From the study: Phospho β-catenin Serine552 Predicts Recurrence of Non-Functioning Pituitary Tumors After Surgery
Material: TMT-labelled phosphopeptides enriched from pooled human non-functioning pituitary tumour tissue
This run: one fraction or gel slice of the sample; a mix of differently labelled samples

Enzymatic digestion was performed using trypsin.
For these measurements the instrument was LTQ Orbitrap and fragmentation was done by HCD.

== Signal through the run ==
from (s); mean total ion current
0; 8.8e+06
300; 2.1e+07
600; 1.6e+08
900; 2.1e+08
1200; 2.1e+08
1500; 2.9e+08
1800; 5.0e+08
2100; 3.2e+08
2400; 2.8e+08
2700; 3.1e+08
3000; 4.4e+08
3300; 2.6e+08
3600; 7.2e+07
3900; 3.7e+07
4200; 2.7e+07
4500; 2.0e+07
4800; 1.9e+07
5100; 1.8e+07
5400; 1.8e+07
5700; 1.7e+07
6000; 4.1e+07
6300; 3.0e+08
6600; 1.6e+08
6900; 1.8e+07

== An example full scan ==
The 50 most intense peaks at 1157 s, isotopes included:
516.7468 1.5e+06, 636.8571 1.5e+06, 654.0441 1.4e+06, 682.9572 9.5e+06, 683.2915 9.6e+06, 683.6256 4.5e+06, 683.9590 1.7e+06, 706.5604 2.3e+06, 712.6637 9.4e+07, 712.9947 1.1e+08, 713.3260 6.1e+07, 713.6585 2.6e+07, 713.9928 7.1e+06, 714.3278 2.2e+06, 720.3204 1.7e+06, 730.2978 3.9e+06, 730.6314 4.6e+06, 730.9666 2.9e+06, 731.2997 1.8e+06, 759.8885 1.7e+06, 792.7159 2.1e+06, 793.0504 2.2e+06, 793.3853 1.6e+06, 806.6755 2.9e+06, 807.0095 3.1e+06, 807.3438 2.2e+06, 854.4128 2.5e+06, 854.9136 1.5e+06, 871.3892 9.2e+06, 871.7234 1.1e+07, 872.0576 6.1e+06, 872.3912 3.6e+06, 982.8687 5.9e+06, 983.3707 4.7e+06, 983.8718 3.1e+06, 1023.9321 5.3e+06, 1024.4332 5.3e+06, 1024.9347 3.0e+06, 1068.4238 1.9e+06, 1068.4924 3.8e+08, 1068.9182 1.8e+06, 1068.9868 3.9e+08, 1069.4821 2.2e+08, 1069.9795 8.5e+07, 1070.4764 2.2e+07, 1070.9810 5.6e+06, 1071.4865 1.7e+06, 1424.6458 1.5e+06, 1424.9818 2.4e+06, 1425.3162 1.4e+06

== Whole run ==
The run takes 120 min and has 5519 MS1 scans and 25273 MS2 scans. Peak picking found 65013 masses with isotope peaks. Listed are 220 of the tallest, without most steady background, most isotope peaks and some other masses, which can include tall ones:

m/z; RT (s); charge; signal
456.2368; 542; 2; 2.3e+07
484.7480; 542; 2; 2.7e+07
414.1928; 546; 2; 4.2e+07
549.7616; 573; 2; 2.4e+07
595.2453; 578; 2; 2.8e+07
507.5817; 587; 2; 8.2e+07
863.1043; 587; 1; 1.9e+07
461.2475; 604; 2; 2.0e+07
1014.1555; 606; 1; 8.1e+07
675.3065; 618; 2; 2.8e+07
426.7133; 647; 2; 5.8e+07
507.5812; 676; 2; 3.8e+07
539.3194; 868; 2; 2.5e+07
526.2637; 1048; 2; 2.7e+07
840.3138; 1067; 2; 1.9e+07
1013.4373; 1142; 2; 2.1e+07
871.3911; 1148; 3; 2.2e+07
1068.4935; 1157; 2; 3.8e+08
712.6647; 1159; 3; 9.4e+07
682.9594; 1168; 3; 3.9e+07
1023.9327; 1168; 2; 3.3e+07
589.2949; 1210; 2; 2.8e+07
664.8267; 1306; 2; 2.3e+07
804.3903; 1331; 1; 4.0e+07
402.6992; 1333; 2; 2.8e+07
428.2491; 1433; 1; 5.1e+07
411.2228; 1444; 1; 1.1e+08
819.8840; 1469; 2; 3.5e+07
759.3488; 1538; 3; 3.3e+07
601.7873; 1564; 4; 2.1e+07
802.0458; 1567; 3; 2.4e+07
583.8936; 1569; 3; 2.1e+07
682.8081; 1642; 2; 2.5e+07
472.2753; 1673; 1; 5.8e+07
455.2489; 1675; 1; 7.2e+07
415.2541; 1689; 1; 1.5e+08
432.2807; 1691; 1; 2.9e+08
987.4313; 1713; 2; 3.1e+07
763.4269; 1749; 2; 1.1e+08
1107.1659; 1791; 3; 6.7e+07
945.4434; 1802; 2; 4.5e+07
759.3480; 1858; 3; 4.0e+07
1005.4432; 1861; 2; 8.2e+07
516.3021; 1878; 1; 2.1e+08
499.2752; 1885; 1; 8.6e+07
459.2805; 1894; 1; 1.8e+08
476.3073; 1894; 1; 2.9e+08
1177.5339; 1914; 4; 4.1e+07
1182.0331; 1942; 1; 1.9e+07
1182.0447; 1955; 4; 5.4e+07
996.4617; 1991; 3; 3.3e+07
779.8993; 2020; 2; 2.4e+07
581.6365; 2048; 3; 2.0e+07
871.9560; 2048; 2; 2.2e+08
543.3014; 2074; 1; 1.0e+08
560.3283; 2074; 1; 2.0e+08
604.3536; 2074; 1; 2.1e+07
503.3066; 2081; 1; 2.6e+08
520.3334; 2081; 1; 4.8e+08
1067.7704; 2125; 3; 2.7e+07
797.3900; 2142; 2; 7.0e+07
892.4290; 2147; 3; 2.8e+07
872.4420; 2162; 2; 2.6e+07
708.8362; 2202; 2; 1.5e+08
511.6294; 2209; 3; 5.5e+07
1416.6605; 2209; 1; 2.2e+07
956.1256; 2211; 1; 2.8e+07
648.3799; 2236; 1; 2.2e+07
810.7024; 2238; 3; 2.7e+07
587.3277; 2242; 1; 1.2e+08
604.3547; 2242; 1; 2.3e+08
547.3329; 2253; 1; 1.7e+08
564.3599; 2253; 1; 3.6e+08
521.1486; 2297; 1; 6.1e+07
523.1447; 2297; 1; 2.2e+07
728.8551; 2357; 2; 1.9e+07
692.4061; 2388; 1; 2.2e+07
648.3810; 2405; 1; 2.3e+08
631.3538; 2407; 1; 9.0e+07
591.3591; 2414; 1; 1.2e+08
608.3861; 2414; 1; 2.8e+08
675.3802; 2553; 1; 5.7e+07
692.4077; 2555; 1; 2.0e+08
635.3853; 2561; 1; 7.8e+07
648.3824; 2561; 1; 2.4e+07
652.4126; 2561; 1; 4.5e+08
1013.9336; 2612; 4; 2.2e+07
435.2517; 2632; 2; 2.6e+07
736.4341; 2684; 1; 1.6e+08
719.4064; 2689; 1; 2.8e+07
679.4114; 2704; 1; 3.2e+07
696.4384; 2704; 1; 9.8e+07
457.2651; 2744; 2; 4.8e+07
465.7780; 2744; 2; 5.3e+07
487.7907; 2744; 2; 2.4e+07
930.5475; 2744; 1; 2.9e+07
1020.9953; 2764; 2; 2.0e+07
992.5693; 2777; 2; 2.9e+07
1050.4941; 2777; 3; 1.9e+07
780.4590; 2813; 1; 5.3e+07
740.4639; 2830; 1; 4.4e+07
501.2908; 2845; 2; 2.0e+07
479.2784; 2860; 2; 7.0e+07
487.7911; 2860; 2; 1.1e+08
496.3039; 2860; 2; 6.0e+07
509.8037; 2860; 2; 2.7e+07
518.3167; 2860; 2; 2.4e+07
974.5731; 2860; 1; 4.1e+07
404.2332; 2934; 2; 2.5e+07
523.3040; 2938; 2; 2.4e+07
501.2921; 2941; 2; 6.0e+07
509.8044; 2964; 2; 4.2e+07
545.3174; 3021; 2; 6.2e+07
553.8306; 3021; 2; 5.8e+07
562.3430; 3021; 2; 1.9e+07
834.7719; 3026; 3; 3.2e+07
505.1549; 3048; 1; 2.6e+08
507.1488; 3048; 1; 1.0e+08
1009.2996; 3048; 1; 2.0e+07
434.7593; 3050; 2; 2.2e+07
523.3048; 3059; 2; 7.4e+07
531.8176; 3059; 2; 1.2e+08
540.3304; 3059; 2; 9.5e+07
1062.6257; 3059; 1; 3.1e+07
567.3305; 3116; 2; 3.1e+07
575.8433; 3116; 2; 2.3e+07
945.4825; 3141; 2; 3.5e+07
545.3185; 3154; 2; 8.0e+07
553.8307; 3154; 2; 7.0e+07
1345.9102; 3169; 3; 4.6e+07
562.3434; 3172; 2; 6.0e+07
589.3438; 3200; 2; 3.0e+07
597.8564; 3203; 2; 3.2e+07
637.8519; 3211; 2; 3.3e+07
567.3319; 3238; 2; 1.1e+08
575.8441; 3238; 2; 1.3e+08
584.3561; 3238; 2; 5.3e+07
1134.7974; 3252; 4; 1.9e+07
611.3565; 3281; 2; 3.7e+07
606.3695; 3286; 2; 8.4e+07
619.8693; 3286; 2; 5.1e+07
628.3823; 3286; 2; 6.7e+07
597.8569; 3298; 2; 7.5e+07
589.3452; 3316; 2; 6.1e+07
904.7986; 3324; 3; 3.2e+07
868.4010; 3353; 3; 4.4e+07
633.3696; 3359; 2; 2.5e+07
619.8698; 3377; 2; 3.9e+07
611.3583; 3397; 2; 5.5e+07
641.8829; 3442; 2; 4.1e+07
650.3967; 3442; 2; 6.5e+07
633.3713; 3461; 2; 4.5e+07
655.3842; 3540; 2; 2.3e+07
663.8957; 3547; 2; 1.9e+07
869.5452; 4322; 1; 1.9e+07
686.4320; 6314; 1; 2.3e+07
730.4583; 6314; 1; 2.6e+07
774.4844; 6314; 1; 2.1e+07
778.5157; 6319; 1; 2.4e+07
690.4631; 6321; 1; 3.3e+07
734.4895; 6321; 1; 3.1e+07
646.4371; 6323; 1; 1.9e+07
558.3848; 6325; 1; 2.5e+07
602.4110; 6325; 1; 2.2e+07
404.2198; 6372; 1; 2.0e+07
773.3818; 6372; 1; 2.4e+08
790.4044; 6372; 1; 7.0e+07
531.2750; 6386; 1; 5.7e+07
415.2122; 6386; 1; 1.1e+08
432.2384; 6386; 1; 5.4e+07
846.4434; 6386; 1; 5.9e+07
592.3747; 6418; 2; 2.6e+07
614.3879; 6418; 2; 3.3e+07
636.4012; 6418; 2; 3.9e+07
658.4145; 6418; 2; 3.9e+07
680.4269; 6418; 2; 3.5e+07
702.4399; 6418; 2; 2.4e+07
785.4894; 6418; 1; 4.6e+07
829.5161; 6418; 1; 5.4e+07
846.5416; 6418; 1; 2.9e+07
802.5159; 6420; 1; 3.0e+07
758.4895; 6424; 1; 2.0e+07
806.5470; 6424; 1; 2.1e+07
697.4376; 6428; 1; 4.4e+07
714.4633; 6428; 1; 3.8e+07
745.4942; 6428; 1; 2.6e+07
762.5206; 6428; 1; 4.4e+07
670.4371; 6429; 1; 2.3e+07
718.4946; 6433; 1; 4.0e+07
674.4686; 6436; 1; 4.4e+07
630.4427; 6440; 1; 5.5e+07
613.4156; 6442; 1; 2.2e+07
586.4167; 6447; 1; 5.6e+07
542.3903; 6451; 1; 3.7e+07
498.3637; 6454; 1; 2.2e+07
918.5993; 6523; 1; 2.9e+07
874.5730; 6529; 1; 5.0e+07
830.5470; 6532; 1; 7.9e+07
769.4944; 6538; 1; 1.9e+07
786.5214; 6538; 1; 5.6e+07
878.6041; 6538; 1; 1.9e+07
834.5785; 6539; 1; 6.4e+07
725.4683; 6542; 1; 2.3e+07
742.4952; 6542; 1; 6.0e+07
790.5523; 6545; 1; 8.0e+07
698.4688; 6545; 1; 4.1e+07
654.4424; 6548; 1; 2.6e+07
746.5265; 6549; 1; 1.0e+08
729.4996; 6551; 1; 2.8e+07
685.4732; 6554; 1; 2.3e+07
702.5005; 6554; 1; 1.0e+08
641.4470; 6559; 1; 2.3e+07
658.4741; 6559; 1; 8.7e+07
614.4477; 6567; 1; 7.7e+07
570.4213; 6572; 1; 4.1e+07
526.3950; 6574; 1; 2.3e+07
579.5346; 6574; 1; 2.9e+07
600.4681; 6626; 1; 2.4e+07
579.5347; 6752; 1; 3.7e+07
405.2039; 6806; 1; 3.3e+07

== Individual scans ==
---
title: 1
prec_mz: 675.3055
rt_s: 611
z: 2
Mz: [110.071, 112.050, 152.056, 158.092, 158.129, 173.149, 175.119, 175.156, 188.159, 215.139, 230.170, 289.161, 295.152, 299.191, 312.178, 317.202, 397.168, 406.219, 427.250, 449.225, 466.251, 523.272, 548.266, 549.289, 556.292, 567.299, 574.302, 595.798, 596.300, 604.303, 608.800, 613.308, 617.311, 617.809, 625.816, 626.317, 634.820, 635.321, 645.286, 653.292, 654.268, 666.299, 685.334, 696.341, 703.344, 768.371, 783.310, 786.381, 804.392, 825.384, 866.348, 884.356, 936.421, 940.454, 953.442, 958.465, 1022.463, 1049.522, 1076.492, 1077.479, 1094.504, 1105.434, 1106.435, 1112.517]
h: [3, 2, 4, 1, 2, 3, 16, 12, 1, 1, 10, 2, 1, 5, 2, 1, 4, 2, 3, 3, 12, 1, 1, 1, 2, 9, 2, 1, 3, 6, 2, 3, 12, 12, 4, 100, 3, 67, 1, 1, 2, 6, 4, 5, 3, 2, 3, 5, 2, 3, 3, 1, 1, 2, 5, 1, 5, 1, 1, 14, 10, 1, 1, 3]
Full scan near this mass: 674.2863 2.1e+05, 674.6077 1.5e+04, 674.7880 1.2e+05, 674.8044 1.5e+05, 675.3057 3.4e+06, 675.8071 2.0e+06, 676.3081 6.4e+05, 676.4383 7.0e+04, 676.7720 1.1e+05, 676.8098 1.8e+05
Matched peaks: 175.119 y1+, 312.178 y2+, 466.251 y4+, 567.299 y5+, 696.341 y6+, 825.384 y7+, 953.442 y8+, 397.168 b1+, 654.268 b3+, 783.310 b4+, 884.356 b5+, 158.092 y1-NH3+, 295.152 y2-NH3+, 449.225 y4-NH3+, 549.289 y5-H2O+, 936.421 y8-NH3+, 427.250 b2-H3PO4+, 556.292 b3-H3PO4+, 685.334 b4-H3PO4+, 786.381 b5-H3PO4+, 866.348 b5-H2O+, 940.454 b7-H3PO4+, 626.317 precursor-H3PO4++, 666.299 precursor-H2O++, 110.071 imm(H), 230.170 whole tag
Peptide candidates:
- [+229.1629]-S[+79.9663]QEETPGHR - secure
From: Neurosecretory protein VGF (VGF, O15240)

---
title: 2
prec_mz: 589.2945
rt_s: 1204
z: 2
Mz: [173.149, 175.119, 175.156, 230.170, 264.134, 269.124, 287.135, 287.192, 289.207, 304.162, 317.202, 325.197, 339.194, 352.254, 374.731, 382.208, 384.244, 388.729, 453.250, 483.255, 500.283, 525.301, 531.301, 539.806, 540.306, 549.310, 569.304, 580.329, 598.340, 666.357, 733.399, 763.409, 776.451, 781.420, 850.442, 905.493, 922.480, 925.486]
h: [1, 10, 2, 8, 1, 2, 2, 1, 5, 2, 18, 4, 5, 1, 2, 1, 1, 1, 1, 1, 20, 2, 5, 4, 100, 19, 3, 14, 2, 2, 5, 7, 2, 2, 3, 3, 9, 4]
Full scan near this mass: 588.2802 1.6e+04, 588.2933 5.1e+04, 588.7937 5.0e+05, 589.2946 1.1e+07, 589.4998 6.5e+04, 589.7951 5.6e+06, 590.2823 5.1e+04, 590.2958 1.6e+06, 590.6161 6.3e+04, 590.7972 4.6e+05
Matched peaks: 175.119 y1+, 304.162 y2+, 500.283 y4+, 317.202 b1+, 287.135 y2-NH3+, 483.255 y4-NH3+, 569.304 y5-H3PO4+, 666.357 y6-H3PO4+, 763.409 y7-H3PO4+, 382.208 y7-H3PO4++, 580.329 b4-H3PO4+, 776.451 b6-H3PO4+, 905.493 b7-H3PO4+, 289.207 a1+, 540.306 precursor-H3PO4++, 230.170 whole tag
Peptide candidates:
- [+229.1629]-SPPS[+79.9663]PVER - secure
From: A-kinase anchor protein 12 (AKAP12, Q02952)

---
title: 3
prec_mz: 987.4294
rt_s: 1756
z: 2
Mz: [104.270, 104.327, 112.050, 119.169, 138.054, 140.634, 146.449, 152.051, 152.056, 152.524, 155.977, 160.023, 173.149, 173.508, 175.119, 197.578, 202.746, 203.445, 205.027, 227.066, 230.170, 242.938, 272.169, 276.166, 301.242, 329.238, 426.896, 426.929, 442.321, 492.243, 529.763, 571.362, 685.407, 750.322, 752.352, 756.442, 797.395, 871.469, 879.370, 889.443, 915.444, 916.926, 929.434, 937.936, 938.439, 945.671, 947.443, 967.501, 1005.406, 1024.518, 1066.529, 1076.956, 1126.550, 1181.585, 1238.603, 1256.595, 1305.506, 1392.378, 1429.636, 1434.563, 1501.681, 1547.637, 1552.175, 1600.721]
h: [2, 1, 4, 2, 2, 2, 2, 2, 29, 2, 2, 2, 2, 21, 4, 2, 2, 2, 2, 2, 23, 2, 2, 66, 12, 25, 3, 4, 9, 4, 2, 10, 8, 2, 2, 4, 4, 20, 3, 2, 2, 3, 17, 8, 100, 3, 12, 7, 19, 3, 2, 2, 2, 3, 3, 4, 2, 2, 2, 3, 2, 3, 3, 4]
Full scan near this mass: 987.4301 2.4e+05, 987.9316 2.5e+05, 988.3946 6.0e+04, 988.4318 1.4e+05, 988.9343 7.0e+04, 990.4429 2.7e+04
Matched peaks: 175.119 y1+, 276.166 y2+, 492.243 y4+, 750.322 y6+, 879.370 y7+, 329.238 b1+, 442.321 b2+, 571.362 b3+, 685.407 b4+, 756.442 b5+, 871.469 b6+, 1005.406 y9-H3PO4+, 1305.506 y12-H3PO4+, 1434.563 y13-H3PO4+, 1547.637 y14-H3PO4+, 1126.550 b9-H3PO4+, 1600.721 b13-H3PO4+, 301.242 a1+, 938.439 precursor-H3PO4++, 230.170 whole tag
Peptide candidates:
- [+229.1629]-VIENADGS[+79.9663]EEETDTR - secure
From: Myosin-11 (MYH11, P35749)

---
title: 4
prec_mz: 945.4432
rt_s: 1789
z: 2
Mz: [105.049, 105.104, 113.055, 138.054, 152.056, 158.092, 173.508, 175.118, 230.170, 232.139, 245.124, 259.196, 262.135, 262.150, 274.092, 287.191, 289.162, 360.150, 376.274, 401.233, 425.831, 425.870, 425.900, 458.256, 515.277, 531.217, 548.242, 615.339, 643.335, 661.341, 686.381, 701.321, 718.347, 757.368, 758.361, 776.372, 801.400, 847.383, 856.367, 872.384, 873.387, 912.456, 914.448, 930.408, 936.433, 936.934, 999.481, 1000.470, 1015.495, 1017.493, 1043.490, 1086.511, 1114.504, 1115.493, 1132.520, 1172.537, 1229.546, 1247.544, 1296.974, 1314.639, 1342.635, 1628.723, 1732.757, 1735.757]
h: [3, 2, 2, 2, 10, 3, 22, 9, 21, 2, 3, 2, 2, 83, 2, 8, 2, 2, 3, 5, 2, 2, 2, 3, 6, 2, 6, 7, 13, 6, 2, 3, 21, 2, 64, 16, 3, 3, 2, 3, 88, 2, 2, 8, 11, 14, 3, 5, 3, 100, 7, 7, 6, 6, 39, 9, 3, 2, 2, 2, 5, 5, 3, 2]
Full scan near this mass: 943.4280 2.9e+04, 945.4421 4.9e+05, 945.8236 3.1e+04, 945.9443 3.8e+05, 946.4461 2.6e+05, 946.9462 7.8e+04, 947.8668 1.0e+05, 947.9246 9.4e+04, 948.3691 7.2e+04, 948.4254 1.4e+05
Matched peaks: 175.118 y1+, 262.150 y2+, 548.242 y5+, 718.347 y7+, 847.383 y8+, 1017.493 y10+, 1132.520 y11+, 1247.544 y12+, 287.191 b1+, 401.233 b3+, 458.256 b4+, 515.277 b5+, 643.335 b6+, 758.361 b7+, 873.387 b8+, 930.408 b9+, 1043.490 b10+, 1172.537 b11+, 1229.546 b12+, 1342.635 b13+, 1628.723 b16+, 158.092 y1-NH3+, 245.124 y2-NH3+, 360.150 y3-NH3+, 531.217 y5-NH3+, 701.321 y7-NH3+, 999.481 y10-H2O+, 1000.470 y10-NH3+, 1114.504 y11-H2O+, 1115.493 y11-NH3+, 856.367 b8-NH3+, 259.196 a1+, 615.339 a6+, 1015.495 a10+, 1314.639 a13+, 936.433 precursor-H2O++, 936.934 precursor-NH3++, 230.170 whole tag
Peptide candidates:
- [+229.1629]-GGGGGQDN[+0.9840]GLEGLGNDSR - secure
From: U1 small nuclear ribonucleoprotein 70 kDa (SNRNP70, P08621)

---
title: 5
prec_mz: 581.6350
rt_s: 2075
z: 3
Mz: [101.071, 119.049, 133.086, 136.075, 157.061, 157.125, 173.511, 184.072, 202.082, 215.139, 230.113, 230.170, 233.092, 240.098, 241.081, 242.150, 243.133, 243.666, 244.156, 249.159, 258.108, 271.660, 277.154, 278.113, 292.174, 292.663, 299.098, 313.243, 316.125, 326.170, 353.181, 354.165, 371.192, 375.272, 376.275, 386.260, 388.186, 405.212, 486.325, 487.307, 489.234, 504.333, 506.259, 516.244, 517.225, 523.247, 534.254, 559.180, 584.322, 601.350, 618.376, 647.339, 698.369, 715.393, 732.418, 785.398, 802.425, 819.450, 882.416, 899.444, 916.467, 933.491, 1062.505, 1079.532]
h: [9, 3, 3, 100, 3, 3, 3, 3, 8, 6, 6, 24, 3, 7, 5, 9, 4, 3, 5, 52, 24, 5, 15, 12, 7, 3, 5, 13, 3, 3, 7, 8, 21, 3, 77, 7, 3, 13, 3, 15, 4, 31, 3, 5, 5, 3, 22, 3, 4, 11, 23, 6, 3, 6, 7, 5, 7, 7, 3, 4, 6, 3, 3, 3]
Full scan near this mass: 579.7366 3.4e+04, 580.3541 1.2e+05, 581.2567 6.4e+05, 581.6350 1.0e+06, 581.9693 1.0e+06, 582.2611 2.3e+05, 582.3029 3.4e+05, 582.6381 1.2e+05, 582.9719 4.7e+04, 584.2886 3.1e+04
Matched peaks: 376.275 y1+, 504.333 y2+, 618.376 y3+, 732.418 y4+, 819.450 y5+, 933.491 y6+, 277.154 b2+, 405.212 b3+, 534.254 b4+, 647.339 b5+, 486.325 y2-H2O+, 487.307 y2-NH3+, 244.156 y2-NH3++, 601.350 y3-NH3+, 715.393 y4-NH3+, 802.425 y5-NH3+, 916.467 y6-NH3+, 1079.532 y7-NH3+, 388.186 b3-NH3+, 516.244 b4-H2O+, 517.225 b4-NH3+, 249.159 a2+, 506.259 a4+, 184.072 internal NS-H2O, 202.082 internal NS, 215.139 internal EI-CO, 230.113 internal QE-CO, 240.098 internal QE-H2O, 242.150 internal LQ, 243.133 internal EI, 258.108 internal QE, 278.113 internal YN, 316.125 internal NSN, 353.181 internal LQE-H2O, 371.192 internal LQE, 101.071 imm(Q), 136.075 imm(Y), 230.170 whole tag
Peptide candidates:
- YLQEIYNSNNQK[+229.1629] - secure
From: Fibrinogen gamma chain (FGG, P02679)

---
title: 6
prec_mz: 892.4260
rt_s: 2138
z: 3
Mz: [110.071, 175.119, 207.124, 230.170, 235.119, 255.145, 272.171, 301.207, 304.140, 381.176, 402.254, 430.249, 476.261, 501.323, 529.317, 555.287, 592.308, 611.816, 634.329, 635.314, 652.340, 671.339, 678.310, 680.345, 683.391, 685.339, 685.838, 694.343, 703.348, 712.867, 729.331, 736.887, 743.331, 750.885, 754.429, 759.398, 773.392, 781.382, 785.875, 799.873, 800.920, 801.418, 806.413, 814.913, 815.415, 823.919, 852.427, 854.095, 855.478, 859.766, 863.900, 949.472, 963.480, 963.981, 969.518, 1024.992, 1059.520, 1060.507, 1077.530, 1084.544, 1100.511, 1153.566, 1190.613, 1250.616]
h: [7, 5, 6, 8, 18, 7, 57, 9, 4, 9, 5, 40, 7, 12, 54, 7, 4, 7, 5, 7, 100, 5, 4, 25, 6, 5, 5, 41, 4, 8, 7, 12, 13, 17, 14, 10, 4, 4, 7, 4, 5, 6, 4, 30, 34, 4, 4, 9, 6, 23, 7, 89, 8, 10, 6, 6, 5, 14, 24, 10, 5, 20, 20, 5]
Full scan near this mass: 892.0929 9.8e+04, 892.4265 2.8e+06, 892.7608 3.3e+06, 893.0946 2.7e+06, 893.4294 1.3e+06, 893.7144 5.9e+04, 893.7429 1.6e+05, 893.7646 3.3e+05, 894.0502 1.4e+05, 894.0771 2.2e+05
Matched peaks: 175.119 y1+, 272.171 y2+, 555.287 y5+, 652.340 y6+, 781.382 y7+, 852.427 y8+, 949.472 y9+, 1077.530 y10+, 1190.613 y11+, 712.867 y13++, 301.207 b1+, 430.249 b2+, 529.317 b3+, 683.391 b5+, 754.429 b6+, 855.478 b7+, 969.518 b9+, 1084.544 b10+, 743.331 b13++, 799.873 b14++, 863.900 b15++, 255.145 y2-NH3+, 634.329 y6-H2O+, 635.314 y6-NH3+, 1059.520 y10-H2O+, 1060.507 y10-NH3+, 1024.992 y21-H3PO4++, 1153.566 b11-H3PO4+, 1250.616 b12-H3PO4+, 694.343 b13-H3PO4++, 750.885 b14-H3PO4++, 814.913 b15-H3PO4++, 963.480 b18-H3PO4++, 1100.511 b20-H2O++, 402.254 a2+, 501.323 a3+, 859.766 precursor-H3PO4+++, 207.124 internal PH-CO, 235.119 internal PH, 381.176 internal EPPG, 476.261 internal PHLQ, 110.071 imm(H), 230.170 whole tag, 815.415 b15-H3PO4++ isotope, 963.981 b18-H3PO4++ isotope
Peptide candidates:
- [+229.1629]-AEVPGATGGDS[+79.9663]PHLQPAEPPGEPR - secure
From: Myelin expression factor 2 (MYEF2, Q9P2K5)

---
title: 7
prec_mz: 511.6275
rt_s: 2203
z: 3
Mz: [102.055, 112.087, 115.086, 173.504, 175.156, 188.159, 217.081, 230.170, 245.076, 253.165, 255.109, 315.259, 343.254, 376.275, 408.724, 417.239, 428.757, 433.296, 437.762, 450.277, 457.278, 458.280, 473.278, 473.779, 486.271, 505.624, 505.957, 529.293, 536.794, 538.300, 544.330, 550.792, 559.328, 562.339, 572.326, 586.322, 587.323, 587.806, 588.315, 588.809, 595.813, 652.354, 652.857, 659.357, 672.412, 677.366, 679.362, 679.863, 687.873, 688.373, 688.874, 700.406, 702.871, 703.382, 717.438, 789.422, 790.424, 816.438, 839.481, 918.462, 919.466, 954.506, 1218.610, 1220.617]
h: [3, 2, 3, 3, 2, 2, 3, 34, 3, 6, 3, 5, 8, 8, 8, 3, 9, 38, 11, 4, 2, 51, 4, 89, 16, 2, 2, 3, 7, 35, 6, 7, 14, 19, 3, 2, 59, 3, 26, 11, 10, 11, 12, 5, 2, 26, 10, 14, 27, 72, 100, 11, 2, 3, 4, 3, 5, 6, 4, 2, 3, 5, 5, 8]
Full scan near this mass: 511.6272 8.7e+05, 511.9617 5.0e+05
Matched peaks: 376.275 y1+, 433.296 y2+, 562.339 y3+, 677.366 y4+, 417.239 y5++, 473.779 y6++, 538.300 y7++, 595.813 y8++, 343.254 b1+, 458.280 b2+, 587.323 b3+, 700.406 b4+, 428.757 b5++, 486.271 b6++, 550.792 b7++, 544.330 y3-H2O+, 659.357 y4-H2O+, 816.438 y5-NH3+, 408.724 y5-NH3++, 529.293 y7-H2O++, 839.481 b5-NH3+, 954.506 b6-NH3+, 315.259 a1+, 559.328 a3+, 672.412 a4+, 505.624 precursor-H2O+++, 505.957 precursor-NH3+++, 217.081 internal DE-CO, 245.076 internal DE, 102.055 imm(E), 112.087 imm(R-NH3), 230.170 whole tag
Peptide candidates:
- [+229.1629]-LDELRDEGK[+229.1629] - secure
From: Albumin (ALB, P02768)

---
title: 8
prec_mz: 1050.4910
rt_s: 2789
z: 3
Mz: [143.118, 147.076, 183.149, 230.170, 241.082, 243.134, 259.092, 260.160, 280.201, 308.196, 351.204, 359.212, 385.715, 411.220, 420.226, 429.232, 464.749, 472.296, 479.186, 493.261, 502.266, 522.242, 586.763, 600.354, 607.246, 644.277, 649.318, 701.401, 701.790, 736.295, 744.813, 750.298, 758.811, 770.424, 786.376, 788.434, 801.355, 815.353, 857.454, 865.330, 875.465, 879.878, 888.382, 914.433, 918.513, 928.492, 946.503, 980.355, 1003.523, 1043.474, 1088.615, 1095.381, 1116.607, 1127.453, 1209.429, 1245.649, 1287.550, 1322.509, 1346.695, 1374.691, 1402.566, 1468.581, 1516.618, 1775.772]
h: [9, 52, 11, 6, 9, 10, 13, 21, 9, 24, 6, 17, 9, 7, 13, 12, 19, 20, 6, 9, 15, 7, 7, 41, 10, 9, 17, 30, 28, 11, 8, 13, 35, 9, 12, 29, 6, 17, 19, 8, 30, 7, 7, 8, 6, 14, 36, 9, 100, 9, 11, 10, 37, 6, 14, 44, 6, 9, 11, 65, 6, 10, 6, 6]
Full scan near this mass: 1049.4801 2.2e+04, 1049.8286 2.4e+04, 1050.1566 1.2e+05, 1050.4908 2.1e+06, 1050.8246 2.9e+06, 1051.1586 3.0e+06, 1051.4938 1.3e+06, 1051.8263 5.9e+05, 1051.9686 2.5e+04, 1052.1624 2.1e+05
Matched peaks: 147.076 y1+, 260.160 y2+, 1127.453 y9+, 1468.581 y12+, 1775.772 y15+, 888.382 y15++, 359.212 b1+, 472.296 b2+, 600.354 b3+, 701.401 b4+, 788.434 b5+, 875.465 b6+, 946.503 b7+, 1003.523 b8+, 1116.607 b9+, 1245.649 b10+, 1374.691 b11+, 243.134 y2-NH3+, 879.878 y15-NH3++, 770.424 b5-H2O+, 857.454 b6-H2O+, 928.492 b7-H2O+, 918.513 a7+, 1088.615 a9+, 1346.695 a11+, 241.082 internal EE-H2O, 259.092 internal EE, 308.196 internal PPL, 479.186 internal PEDH, 607.246 internal PEDHQ, 649.318 internal PPLPED, 230.170 whole tag
Peptide candidates:
- [+229.1629]-ELQTSSAGLEEPPLPEDHQEEDDNLQ - secure
From: Evolutionarily conserved signaling intermediate in Toll pathway, mitochondrial (ECSIT, Q9BQ95)

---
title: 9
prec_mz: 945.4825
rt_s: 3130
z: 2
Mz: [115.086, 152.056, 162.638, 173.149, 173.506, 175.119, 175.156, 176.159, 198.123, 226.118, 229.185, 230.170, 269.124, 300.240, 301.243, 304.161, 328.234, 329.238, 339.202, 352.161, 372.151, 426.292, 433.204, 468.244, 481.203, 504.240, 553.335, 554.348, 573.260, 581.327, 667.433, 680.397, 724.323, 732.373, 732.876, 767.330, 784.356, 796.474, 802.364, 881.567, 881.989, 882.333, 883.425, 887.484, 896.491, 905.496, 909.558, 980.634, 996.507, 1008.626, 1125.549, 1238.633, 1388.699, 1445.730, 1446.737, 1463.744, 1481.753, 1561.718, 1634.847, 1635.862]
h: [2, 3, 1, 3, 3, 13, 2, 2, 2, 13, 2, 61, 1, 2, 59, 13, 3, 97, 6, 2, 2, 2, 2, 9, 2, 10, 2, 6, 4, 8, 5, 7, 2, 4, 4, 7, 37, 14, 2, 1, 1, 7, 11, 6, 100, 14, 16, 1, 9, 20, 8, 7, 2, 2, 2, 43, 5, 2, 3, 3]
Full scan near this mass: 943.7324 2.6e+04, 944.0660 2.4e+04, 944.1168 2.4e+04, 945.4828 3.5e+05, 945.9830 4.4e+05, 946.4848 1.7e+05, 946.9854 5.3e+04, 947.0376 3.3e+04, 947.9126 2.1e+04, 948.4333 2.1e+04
Matched peaks: 175.119 y1+, 304.161 y2+, 433.204 y3+, 504.240 y4+, 882.333 y7+, 1561.718 y13+, 329.238 b1+, 426.292 b2+, 554.348 b3+, 667.433 b4+, 796.474 b5+, 909.558 b6+, 1008.626 b7+, 573.260 y5-H3PO4+, 784.356 y7-H3PO4+, 883.425 y8-H3PO4+, 996.507 y9-H3PO4+, 1125.549 y10-H3PO4+, 1238.633 y11-H3PO4+, 724.323 y12-NH3++, 1463.744 y13-H3PO4+, 732.373 y13-H3PO4++, 301.243 a1+, 881.567 a6+, 980.634 a7+, 896.491 precursor-H3PO4++, 198.123 internal PQ-CO, 226.118 internal PQ, 339.202 internal PQL, 468.244 internal PQLE, 581.327 internal PQLEI, 680.397 internal PQLEIV, 230.170 whole tag, 732.876 y13-H3PO4++ isotope
Peptide candidates:
- [+229.1629]-VPQLEIVPNS[+79.9663]AEER - secure
From: Alpha-S1-casein (CSN1S1, P02662, Bos taurus), a common contaminant

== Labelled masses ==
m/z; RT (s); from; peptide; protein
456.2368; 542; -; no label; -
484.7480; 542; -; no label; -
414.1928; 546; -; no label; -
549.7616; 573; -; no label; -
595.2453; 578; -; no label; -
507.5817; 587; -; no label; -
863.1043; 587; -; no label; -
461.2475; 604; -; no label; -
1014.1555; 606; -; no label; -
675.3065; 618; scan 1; [+229.1629]-S[+79.9663]QEETPGHR; VGF
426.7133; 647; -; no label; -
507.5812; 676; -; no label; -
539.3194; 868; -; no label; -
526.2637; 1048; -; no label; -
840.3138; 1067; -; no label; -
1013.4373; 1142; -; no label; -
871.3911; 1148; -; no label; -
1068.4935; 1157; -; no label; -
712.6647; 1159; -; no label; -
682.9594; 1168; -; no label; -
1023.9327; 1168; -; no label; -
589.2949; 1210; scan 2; [+229.1629]-SPPS[+79.9663]PVER; AKAP12
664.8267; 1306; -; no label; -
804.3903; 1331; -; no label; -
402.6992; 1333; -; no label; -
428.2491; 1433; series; likely an ethoxylated polymer, one of a series 44.026 Da apart in neutral mass; -
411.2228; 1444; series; likely an ethoxylated polymer, one of a series 44.026 Da apart in neutral mass; -
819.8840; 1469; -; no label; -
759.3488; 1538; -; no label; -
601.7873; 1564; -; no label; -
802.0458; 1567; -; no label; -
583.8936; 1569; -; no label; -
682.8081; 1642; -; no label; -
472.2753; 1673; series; likely an ethoxylated polymer, one of a series 44.026 Da apart in neutral mass; -
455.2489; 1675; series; likely an ethoxylated polymer, one of a series 44.026 Da apart in neutral mass; -
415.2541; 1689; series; likely an ethoxylated polymer, one of a series 44.026 Da apart in neutral mass; -
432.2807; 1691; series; likely an ethoxylated polymer, one of a series 44.026 Da apart in neutral mass; -
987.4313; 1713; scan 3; [+229.1629]-VIENADGS[+79.9663]EEETDTR; MYH11
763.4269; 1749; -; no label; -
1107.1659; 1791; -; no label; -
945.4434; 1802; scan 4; [+229.1629]-GGGGGQDN[+0.9840]GLEGLGNDSR; SNRNP70
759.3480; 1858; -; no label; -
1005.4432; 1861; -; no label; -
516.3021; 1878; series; likely an ethoxylated polymer, one of a series 44.026 Da apart in neutral mass; -
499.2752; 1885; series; likely an ethoxylated polymer, one of a series 44.026 Da apart in neutral mass; -
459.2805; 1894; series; likely an ethoxylated polymer, one of a series 44.026 Da apart in neutral mass; -
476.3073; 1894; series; likely an ethoxylated polymer, one of a series 44.026 Da apart in neutral mass; -
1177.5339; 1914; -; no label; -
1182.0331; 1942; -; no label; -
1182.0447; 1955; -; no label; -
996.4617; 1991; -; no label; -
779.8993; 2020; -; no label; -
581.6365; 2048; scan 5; YLQEIYNSNNQK[+229.1629]; FGG
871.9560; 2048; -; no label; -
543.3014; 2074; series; likely an ethoxylated polymer, one of a series 44.026 Da apart in neutral mass; -
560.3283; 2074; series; likely an ethoxylated polymer, one of a series 44.026 Da apart in neutral mass; -
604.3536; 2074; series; likely an ethoxylated polymer, one of a series 44.026 Da apart in neutral mass; -
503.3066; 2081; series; likely an ethoxylated polymer, one of a series 44.026 Da apart in neutral mass; -
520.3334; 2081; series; likely an ethoxylated polymer, one of a series 44.026 Da apart in neutral mass; -
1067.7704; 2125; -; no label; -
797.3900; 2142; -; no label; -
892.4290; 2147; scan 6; [+229.1629]-AEVPGATGGDS[+79.9663]PHLQPAEPPGEPR; MYEF2
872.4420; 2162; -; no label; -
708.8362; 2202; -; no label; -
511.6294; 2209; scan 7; [+229.1629]-LDELRDEGK[+229.1629]; ALB
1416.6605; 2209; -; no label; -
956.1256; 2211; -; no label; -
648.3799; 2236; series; likely an ethoxylated polymer, one of a series 44.026 Da apart in neutral mass; -
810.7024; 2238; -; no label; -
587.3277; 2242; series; likely an ethoxylated polymer, one of a series 44.026 Da apart in neutral mass; -
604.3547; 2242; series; likely an ethoxylated polymer, one of a series 44.026 Da apart in neutral mass; -
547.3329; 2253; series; likely an ethoxylated polymer, one of a series 44.026 Da apart in neutral mass; -
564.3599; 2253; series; likely an ethoxylated polymer, one of a series 44.026 Da apart in neutral mass; -
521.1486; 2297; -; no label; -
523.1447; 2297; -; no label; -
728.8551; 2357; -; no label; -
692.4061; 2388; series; likely an ethoxylated polymer, one of a series 44.026 Da apart in neutral mass; -
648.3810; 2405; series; likely an ethoxylated polymer, one of a series 44.026 Da apart in neutral mass; -
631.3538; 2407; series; likely an ethoxylated polymer, one of a series 44.026 Da apart in neutral mass; -
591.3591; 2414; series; likely an ethoxylated polymer, one of a series 44.026 Da apart in neutral mass; -
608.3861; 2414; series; likely an ethoxylated polymer, one of a series 44.026 Da apart in neutral mass; -
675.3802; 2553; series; likely an ethoxylated polymer, one of a series 44.026 Da apart in neutral mass; -
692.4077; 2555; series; likely an ethoxylated polymer, one of a series 44.026 Da apart in neutral mass; -
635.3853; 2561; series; likely an ethoxylated polymer, one of a series 44.026 Da apart in neutral mass; -
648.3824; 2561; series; likely an ethoxylated polymer, one of a series 44.026 Da apart in neutral mass; -
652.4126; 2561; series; likely an ethoxylated polymer, one of a series 44.026 Da apart in neutral mass; -
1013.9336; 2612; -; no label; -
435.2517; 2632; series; likely an ethoxylated polymer, one of a series 44.026 Da apart in neutral mass; -
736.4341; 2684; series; likely an ethoxylated polymer, one of a series 44.026 Da apart in neutral mass; -
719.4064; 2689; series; likely an ethoxylated polymer, one of a series 44.026 Da apart in neutral mass; -
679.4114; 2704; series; likely an ethoxylated polymer, one of a series 44.026 Da apart in neutral mass; -
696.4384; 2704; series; likely an ethoxylated polymer, one of a series 44.026 Da apart in neutral mass; -
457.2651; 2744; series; likely an ethoxylated polymer, one of a series 44.026 Da apart in neutral mass; -
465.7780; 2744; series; likely an ethoxylated polymer, one of a series 44.026 Da apart in neutral mass; -
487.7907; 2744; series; likely an ethoxylated polymer, one of a series 44.026 Da apart in neutral mass; -
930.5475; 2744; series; likely an ethoxylated polymer, one of a series 44.026 Da apart in neutral mass; -
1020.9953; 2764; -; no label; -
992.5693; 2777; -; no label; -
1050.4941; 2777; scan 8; [+229.1629]-ELQTSSAGLEEPPLPEDHQEEDDNLQ; ECSIT
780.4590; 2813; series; likely an ethoxylated polymer, one of a series 44.026 Da apart in neutral mass; -
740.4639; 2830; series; likely an ethoxylated polymer, one of a series 44.026 Da apart in neutral mass; -
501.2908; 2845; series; likely an ethoxylated polymer, one of a series 44.026 Da apart in neutral mass; -
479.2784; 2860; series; likely an ethoxylated polymer, one of a series 44.026 Da apart in neutral mass; -
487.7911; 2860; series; likely an ethoxylated polymer, one of a series 44.026 Da apart in neutral mass; -
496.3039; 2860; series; likely an ethoxylated polymer, one of a series 44.026 Da apart in neutral mass; -
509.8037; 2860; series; likely an ethoxylated polymer, one of a series 44.026 Da apart in neutral mass; -
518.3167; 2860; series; likely an ethoxylated polymer, one of a series 44.026 Da apart in neutral mass; -
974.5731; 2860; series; likely an ethoxylated polymer, one of a series 44.026 Da apart in neutral mass; -
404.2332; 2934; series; likely an ethoxylated polymer, one of a series 44.026 Da apart in neutral mass; -
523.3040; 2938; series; likely an ethoxylated polymer, one of a series 44.026 Da apart in neutral mass; -
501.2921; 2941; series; likely an ethoxylated polymer, one of a series 44.026 Da apart in neutral mass; -
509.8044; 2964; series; likely an ethoxylated polymer, one of a series 44.026 Da apart in neutral mass; -
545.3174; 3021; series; likely an ethoxylated polymer, one of a series 44.026 Da apart in neutral mass; -
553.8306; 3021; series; likely an ethoxylated polymer, one of a series 44.026 Da apart in neutral mass; -
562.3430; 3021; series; likely an ethoxylated polymer, one of a series 44.026 Da apart in neutral mass; -
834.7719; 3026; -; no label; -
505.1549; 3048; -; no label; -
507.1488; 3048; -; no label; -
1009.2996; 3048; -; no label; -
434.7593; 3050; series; likely an ethoxylated polymer, one of a series 44.026 Da apart in neutral mass; -
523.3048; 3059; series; likely an ethoxylated polymer, one of a series 44.026 Da apart in neutral mass; -
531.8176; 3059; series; likely an ethoxylated polymer, one of a series 44.026 Da apart in neutral mass; -
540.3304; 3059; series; likely an ethoxylated polymer, one of a series 44.026 Da apart in neutral mass; -
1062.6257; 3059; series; likely an ethoxylated polymer, one of a series 44.026 Da apart in neutral mass; -
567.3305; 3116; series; likely an ethoxylated polymer, one of a series 44.026 Da apart in neutral mass; -
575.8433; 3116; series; likely an ethoxylated polymer, one of a series 44.026 Da apart in neutral mass; -
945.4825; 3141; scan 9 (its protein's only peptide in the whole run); [+229.1629]-VPQLEIVPNS[+79.9663]AEER; CSN1S1 of Bos taurus, a contaminant (rests on one peptide)
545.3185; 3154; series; likely an ethoxylated polymer, one of a series 44.026 Da apart in neutral mass; -
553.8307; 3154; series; likely an ethoxylated polymer, one of a series 44.026 Da apart in neutral mass; -
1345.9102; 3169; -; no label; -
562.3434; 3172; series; likely an ethoxylated polymer, one of a series 44.026 Da apart in neutral mass; -
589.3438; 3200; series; likely an ethoxylated polymer, one of a series 44.026 Da apart in neutral mass; -
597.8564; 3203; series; likely an ethoxylated polymer, one of a series 44.026 Da apart in neutral mass; -
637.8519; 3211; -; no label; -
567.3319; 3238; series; likely an ethoxylated polymer, one of a series 44.026 Da apart in neutral mass; -
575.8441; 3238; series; likely an ethoxylated polymer, one of a series 44.026 Da apart in neutral mass; -
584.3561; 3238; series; likely an ethoxylated polymer, one of a series 44.026 Da apart in neutral mass; -
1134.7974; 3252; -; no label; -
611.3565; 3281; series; likely an ethoxylated polymer, one of a series 44.026 Da apart in neutral mass; -
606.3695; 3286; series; likely an ethoxylated polymer, one of a series 44.026 Da apart in neutral mass; -
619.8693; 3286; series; likely an ethoxylated polymer, one of a series 44.026 Da apart in neutral mass; -
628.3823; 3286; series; likely an ethoxylated polymer, one of a series 44.026 Da apart in neutral mass; -
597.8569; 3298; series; likely an ethoxylated polymer, one of a series 44.026 Da apart in neutral mass; -
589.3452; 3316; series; likely an ethoxylated polymer, one of a series 44.026 Da apart in neutral mass; -
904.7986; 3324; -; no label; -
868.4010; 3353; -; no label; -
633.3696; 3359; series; likely an ethoxylated polymer, one of a series 44.026 Da apart in neutral mass; -
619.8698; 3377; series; likely an ethoxylated polymer, one of a series 44.026 Da apart in neutral mass; -
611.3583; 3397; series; likely an ethoxylated polymer, one of a series 44.026 Da apart in neutral mass; -
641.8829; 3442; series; likely an ethoxylated polymer, one of a series 44.026 Da apart in neutral mass; -
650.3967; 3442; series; likely an ethoxylated polymer, one of a series 44.026 Da apart in neutral mass; -
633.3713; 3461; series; likely an ethoxylated polymer, one of a series 44.026 Da apart in neutral mass; -
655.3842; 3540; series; likely an ethoxylated polymer, one of a series 44.026 Da apart in neutral mass; -
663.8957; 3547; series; likely an ethoxylated polymer, one of a series 44.026 Da apart in neutral mass; -
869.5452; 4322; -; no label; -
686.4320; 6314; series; likely an ethoxylated polymer, one of a series 44.026 Da apart in neutral mass; -
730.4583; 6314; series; likely an ethoxylated polymer, one of a series 44.026 Da apart in neutral mass; -
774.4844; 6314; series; likely an ethoxylated polymer, one of a series 44.026 Da apart in neutral mass; -
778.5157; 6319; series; likely an ethoxylated polymer, one of a series 44.026 Da apart in neutral mass; -
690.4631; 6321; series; likely an ethoxylated polymer, one of a series 44.026 Da apart in neutral mass; -
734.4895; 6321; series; likely an ethoxylated polymer, one of a series 44.026 Da apart in neutral mass; -
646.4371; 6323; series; likely an ethoxylated polymer, one of a series 44.026 Da apart in neutral mass; -
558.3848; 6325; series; likely an ethoxylated polymer, one of a series 44.026 Da apart in neutral mass; -
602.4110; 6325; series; likely an ethoxylated polymer, one of a series 44.026 Da apart in neutral mass; -
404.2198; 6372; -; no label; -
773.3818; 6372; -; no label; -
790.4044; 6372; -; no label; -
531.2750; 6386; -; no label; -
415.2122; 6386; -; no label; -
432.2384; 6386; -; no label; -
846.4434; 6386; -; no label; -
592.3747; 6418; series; likely an ethoxylated polymer, one of a series 44.026 Da apart in neutral mass; -
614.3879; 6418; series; likely an ethoxylated polymer, one of a series 44.026 Da apart in neutral mass; -
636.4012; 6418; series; likely an ethoxylated polymer, one of a series 44.026 Da apart in neutral mass; -
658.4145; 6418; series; likely an ethoxylated polymer, one of a series 44.026 Da apart in neutral mass; -
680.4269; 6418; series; likely an ethoxylated polymer, one of a series 44.026 Da apart in neutral mass; -
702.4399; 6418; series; likely an ethoxylated polymer, one of a series 44.026 Da apart in neutral mass; -
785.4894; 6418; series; likely an ethoxylated polymer, one of a series 44.026 Da apart in neutral mass; -
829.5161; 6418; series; likely an ethoxylated polymer, one of a series 44.026 Da apart in neutral mass; -
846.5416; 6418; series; likely an ethoxylated polymer, one of a series 44.026 Da apart in neutral mass; -
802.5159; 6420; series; likely an ethoxylated polymer, one of a series 44.026 Da apart in neutral mass; -
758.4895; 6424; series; likely an ethoxylated polymer, one of a series 44.026 Da apart in neutral mass; -
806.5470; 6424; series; likely an ethoxylated polymer, one of a series 44.026 Da apart in neutral mass; -
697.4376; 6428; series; likely an ethoxylated polymer, one of a series 44.026 Da apart in neutral mass; -
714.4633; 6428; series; likely an ethoxylated polymer, one of a series 44.026 Da apart in neutral mass; -
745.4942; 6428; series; likely an ethoxylated polymer, one of a series 44.026 Da apart in neutral mass; -
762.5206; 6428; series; likely an ethoxylated polymer, one of a series 44.026 Da apart in neutral mass; -
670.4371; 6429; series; likely an ethoxylated polymer, one of a series 44.026 Da apart in neutral mass; -
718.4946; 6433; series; likely an ethoxylated polymer, one of a series 44.026 Da apart in neutral mass; -
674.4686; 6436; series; likely an ethoxylated polymer, one of a series 44.026 Da apart in neutral mass; -
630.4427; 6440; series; likely an ethoxylated polymer, one of a series 44.026 Da apart in neutral mass; -
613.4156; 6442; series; likely an ethoxylated polymer, one of a series 44.026 Da apart in neutral mass; -
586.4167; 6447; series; likely an ethoxylated polymer, one of a series 44.026 Da apart in neutral mass; -
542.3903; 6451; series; likely an ethoxylated polymer, one of a series 44.026 Da apart in neutral mass; -
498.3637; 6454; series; likely an ethoxylated polymer, one of a series 44.026 Da apart in neutral mass; -
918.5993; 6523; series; likely an ethoxylated polymer, one of a series 44.026 Da apart in neutral mass; -
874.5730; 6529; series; likely an ethoxylated polymer, one of a series 44.026 Da apart in neutral mass; -
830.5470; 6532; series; likely an ethoxylated polymer, one of a series 44.026 Da apart in neutral mass; -
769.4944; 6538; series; likely an ethoxylated polymer, one of a series 44.026 Da apart in neutral mass; -
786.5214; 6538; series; likely an ethoxylated polymer, one of a series 44.026 Da apart in neutral mass; -
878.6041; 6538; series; likely an ethoxylated polymer, one of a series 44.026 Da apart in neutral mass; -
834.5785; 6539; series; likely an ethoxylated polymer, one of a series 44.026 Da apart in neutral mass; -
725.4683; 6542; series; likely an ethoxylated polymer, one of a series 44.026 Da apart in neutral mass; -
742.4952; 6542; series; likely an ethoxylated polymer, one of a series 44.026 Da apart in neutral mass; -
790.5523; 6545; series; likely an ethoxylated polymer, one of a series 44.026 Da apart in neutral mass; -
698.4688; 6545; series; likely an ethoxylated polymer, one of a series 44.026 Da apart in neutral mass; -
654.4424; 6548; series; likely an ethoxylated polymer, one of a series 44.026 Da apart in neutral mass; -
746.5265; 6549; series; likely an ethoxylated polymer, one of a series 44.026 Da apart in neutral mass; -
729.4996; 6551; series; likely an ethoxylated polymer, one of a series 44.026 Da apart in neutral mass; -
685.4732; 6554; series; likely an ethoxylated polymer, one of a series 44.026 Da apart in neutral mass; -
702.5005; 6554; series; likely an ethoxylated polymer, one of a series 44.026 Da apart in neutral mass; -
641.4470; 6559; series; likely an ethoxylated polymer, one of a series 44.026 Da apart in neutral mass; -
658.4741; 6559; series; likely an ethoxylated polymer, one of a series 44.026 Da apart in neutral mass; -
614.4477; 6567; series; likely an ethoxylated polymer, one of a series 44.026 Da apart in neutral mass; -
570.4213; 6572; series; likely an ethoxylated polymer, one of a series 44.026 Da apart in neutral mass; -
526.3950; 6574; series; likely an ethoxylated polymer, one of a series 44.026 Da apart in neutral mass; -
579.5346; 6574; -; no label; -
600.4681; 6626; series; likely an ethoxylated polymer, one of a series 44.026 Da apart in neutral mass; -
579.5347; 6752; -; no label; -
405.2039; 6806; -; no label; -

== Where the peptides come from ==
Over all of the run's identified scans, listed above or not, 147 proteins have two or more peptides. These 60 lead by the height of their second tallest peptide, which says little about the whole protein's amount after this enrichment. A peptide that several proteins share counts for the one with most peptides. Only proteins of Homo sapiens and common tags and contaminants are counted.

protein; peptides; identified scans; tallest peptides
Tubulin beta-4B chain (TUBB4B, P68371) (or a close relative); 2; 5; 1.4e+07 1.1e+07
Serine protease 1 (PRSS1, P00760, Bos taurus), a common contaminant; 4; 7; 1.4e+07 8.8e+06 9.6e+05
Albumin (ALB, P02768); 12; 15; 5.5e+07 7.9e+06 4.8e+06
14-3-3 protein epsilon (YWHAE, P62258); 6; 18; 1.5e+07 7.5e+06 4.5e+06
Secretogranin-1 (CHGB, P05060); 18; 27; 1.4e+07 7.2e+06 6.1e+06
Fibrinogen gamma chain (FGG, P02679); 5; 12; 9.1e+07 6.4e+06 1.8e+06
Transcription elongation factor A protein-like 5 (TCEAL5, Q5H9L2); 4; 9; 1.3e+07 5.8e+06 1.6e+06
Serine/arginine repetitive matrix protein 2 (SRRM2, Q9UQ35); 20; 41; 9.2e+06 5.6e+06 4.8e+06
Bcl-2-associated transcription factor 1 (BCLAF1, Q9NYF8); 9; 15; 6.8e+06 5.6e+06 1.1e+06
Heat shock protein HSP 90-beta (HSP90AB1, P08238); 5; 7; 1.1e+07 4.9e+06 3.7e+06
Serine/arginine-rich splicing factor 3 (SRSF3, P84103); 3; 7; 7.6e+06 4.5e+06 1.5e+05
Haptoglobin (HP, P00738); 4; 4; 3.9e+06 3.3e+06 1.6e+06
Myosin-11 (MYH11, P35749); 2; 10; 3.1e+07 3.2e+06
Serine/arginine-rich splicing factor 6 (SRSF6, Q13247); 3; 18; 5.5e+06 3.1e+06 4.2e+05
Chromogranin-A (CHGA, P10645); 7; 23; 1.1e+07 2.8e+06 2.7e+06
Fibrinogen beta chain (FGB, P02675); 4; 5; 2.9e+06 2.8e+06 1.4e+06
Nuclear mitotic apparatus protein 1 (NUMA1, Q14980); 3; 10; 2.7e+06 2.7e+06 1.7e+06
Transcription elongation factor A protein-like 3 (TCEAL3, Q969E4); 5; 9; 1.2e+07 2.7e+06 2.1e+06
Apolipoprotein A-I (APOA1, P02647); 4; 4; 4.1e+06 2.6e+06 2.4e+05
Nuclear ubiquitous casein and cyclin-dependent kinase substrate 1 (NUCKS1, Q9H1E3); 10; 19; 2.5e+06 2.3e+06 1.5e+06
Serine/arginine repetitive matrix protein 1 (SRRM1, Q8IYB3); 12; 17; 3.2e+06 1.9e+06 1.1e+06
Microtubule-associated protein 2 (MAP2, P11137); 4; 6; 5.5e+06 1.9e+06 6.5e+05
Neuroendocrine protein 7B2 (SCG5, P05408); 3; 5; 2.9e+06 1.7e+06 2.8e+05
Transitional endoplasmic reticulum ATPase (VCP, P55072); 3; 4; 1.7e+06 1.3e+06 4.2e+05
Acidic leucine-rich nuclear phosphoprotein 32 family member A (ANP32A, P39687); 2; 4; 2.1e+06 1.2e+06
Apolipoprotein A-IV (APOA4, P06727); 2; 2; 3.1e+06 1.2e+06
Nucleolin (NCL, P19338); 6; 7; 1.7e+06 1.1e+06 5.6e+05
YTH domain-containing protein 1 (YTHDC1, Q96MU7); 3; 5; 4.4e+06 1.1e+06 0
PC4 and SFRS1-interacting protein (PSIP1, O75475); 2; 4; 2.0e+06 1.1e+06
Apolipoprotein B-100 (APOB, P04114); 4; 4; 2.4e+06 1.0e+06 4.0e+05
Hemoglobin subunit alpha (HBA1, P69905); 4; 6; 1.5e+06 9.4e+05 5.9e+05
Ubiquitin carboxyl-terminal hydrolase 24 (USP24, Q9UPU5); 2; 3; 7.1e+06 9.2e+05
Evolutionarily conserved signaling intermediate in Toll pathway, mitochondrial (ECSIT, Q9BQ95); 3; 5; 1.9e+07 8.8e+05 4.0e+05
Ubiquitin carboxyl-terminal hydrolase 39 (USP39, Q53GS9); 4; 10; 2.8e+06 8.6e+05 8.3e+05
Hemopexin (HPX, P02790); 3; 4; 5.9e+06 8.2e+05 2.9e+05
Histone H1.10 (H1-10, Q92522); 2; 6; 2.0e+06 8.0e+05
Prelamin-A/C (LMNA, P02545); 4; 7; 4.6e+06 7.8e+05 5.7e+05
Myosin-9 (MYH9, P35579); 4; 7; 3.7e+06 7.3e+05 2.4e+05
E3 ubiquitin-protein ligase UBR4 (UBR4, Q5T4S7); 2; 3; 1.4e+06 7.3e+05
Pro-opiomelanocortin (POMC, P01189); 7; 14; 1.0e+06 7.1e+05 6.1e+05
Actin, cytoplasmic 1 (ACTB, P60709); 4; 4; 9.5e+05 6.9e+05 2.9e+05
Immunoglobulin superfamily member 1 (IGSF1, Q8N6C5); 2; 2; 1.0e+06 6.9e+05
Interferon regulatory factor 2-binding protein 1 (IRF2BP1, Q8IU81); 3; 4; 2.6e+06 5.9e+05 3.3e+05
Ubiquitin-conjugating enzyme E2 E3 (UBE2E3, Q969T4); 2; 3; 8.8e+05 5.9e+05
Heterogeneous nuclear ribonucleoproteins C1/C2 (HNRNPC, P07910); 2; 3; 6.4e+05 5.8e+05
U1 small nuclear ribonucleoprotein 70 kDa (SNRNP70, P08621); 2; 6; 4.5e+07 5.6e+05
17S U2 SnRNP complex component HTATSF1 (HTATSF1, O43719); 5; 7; 1.2e+07 5.3e+05 2.4e+05
Neurosecretory protein VGF (VGF, O15240); 5; 12; 2.8e+07 5.1e+05 3.7e+05
Complement factor B (CFB, P00751); 3; 3; 1.8e+06 5.1e+05 2.9e+05
Malate dehydrogenase, cytoplasmic (MDH1, P40925); 3; 3; 7.5e+05 4.7e+05 0
Scaffold attachment factor B1 (SAFB, Q15424); 3; 3; 4.7e+05 4.7e+05 0
Secretogranin-2 (SCG2, P13521); 2; 3; 8.8e+05 4.6e+05
Putative RNA-binding protein 15B (RBM15B, Q8NDT2); 3; 6; 1.6e+06 4.4e+05 0
Myelin expression factor 2 (MYEF2, Q9P2K5); 2; 6; 2.8e+07 4.3e+05
Zinc finger CCCH domain-containing protein 18 (ZC3H18, Q86VM9); 2; 4; 2.2e+06 4.3e+05
Apolipoprotein A-II (APOA2, P02652); 2; 3; 1.6e+06 4.3e+05
Translocation protein SEC62 (SEC62, Q99442); 2; 2; 1.3e+06 4.3e+05
Heterogeneous nuclear ribonucleoprotein L (HNRNPL, P14866); 3; 3; 4.7e+06 4.1e+05 1.4e+05
Protein IWS1 homolog (IWS1, Q96ST2); 4; 9; 6.5e+05 4.0e+05 1.8e+05
Histone H2B type 1-D (H2BC5, P58876) (or a close relative); 2; 2; 1.6e+06 4.0e+05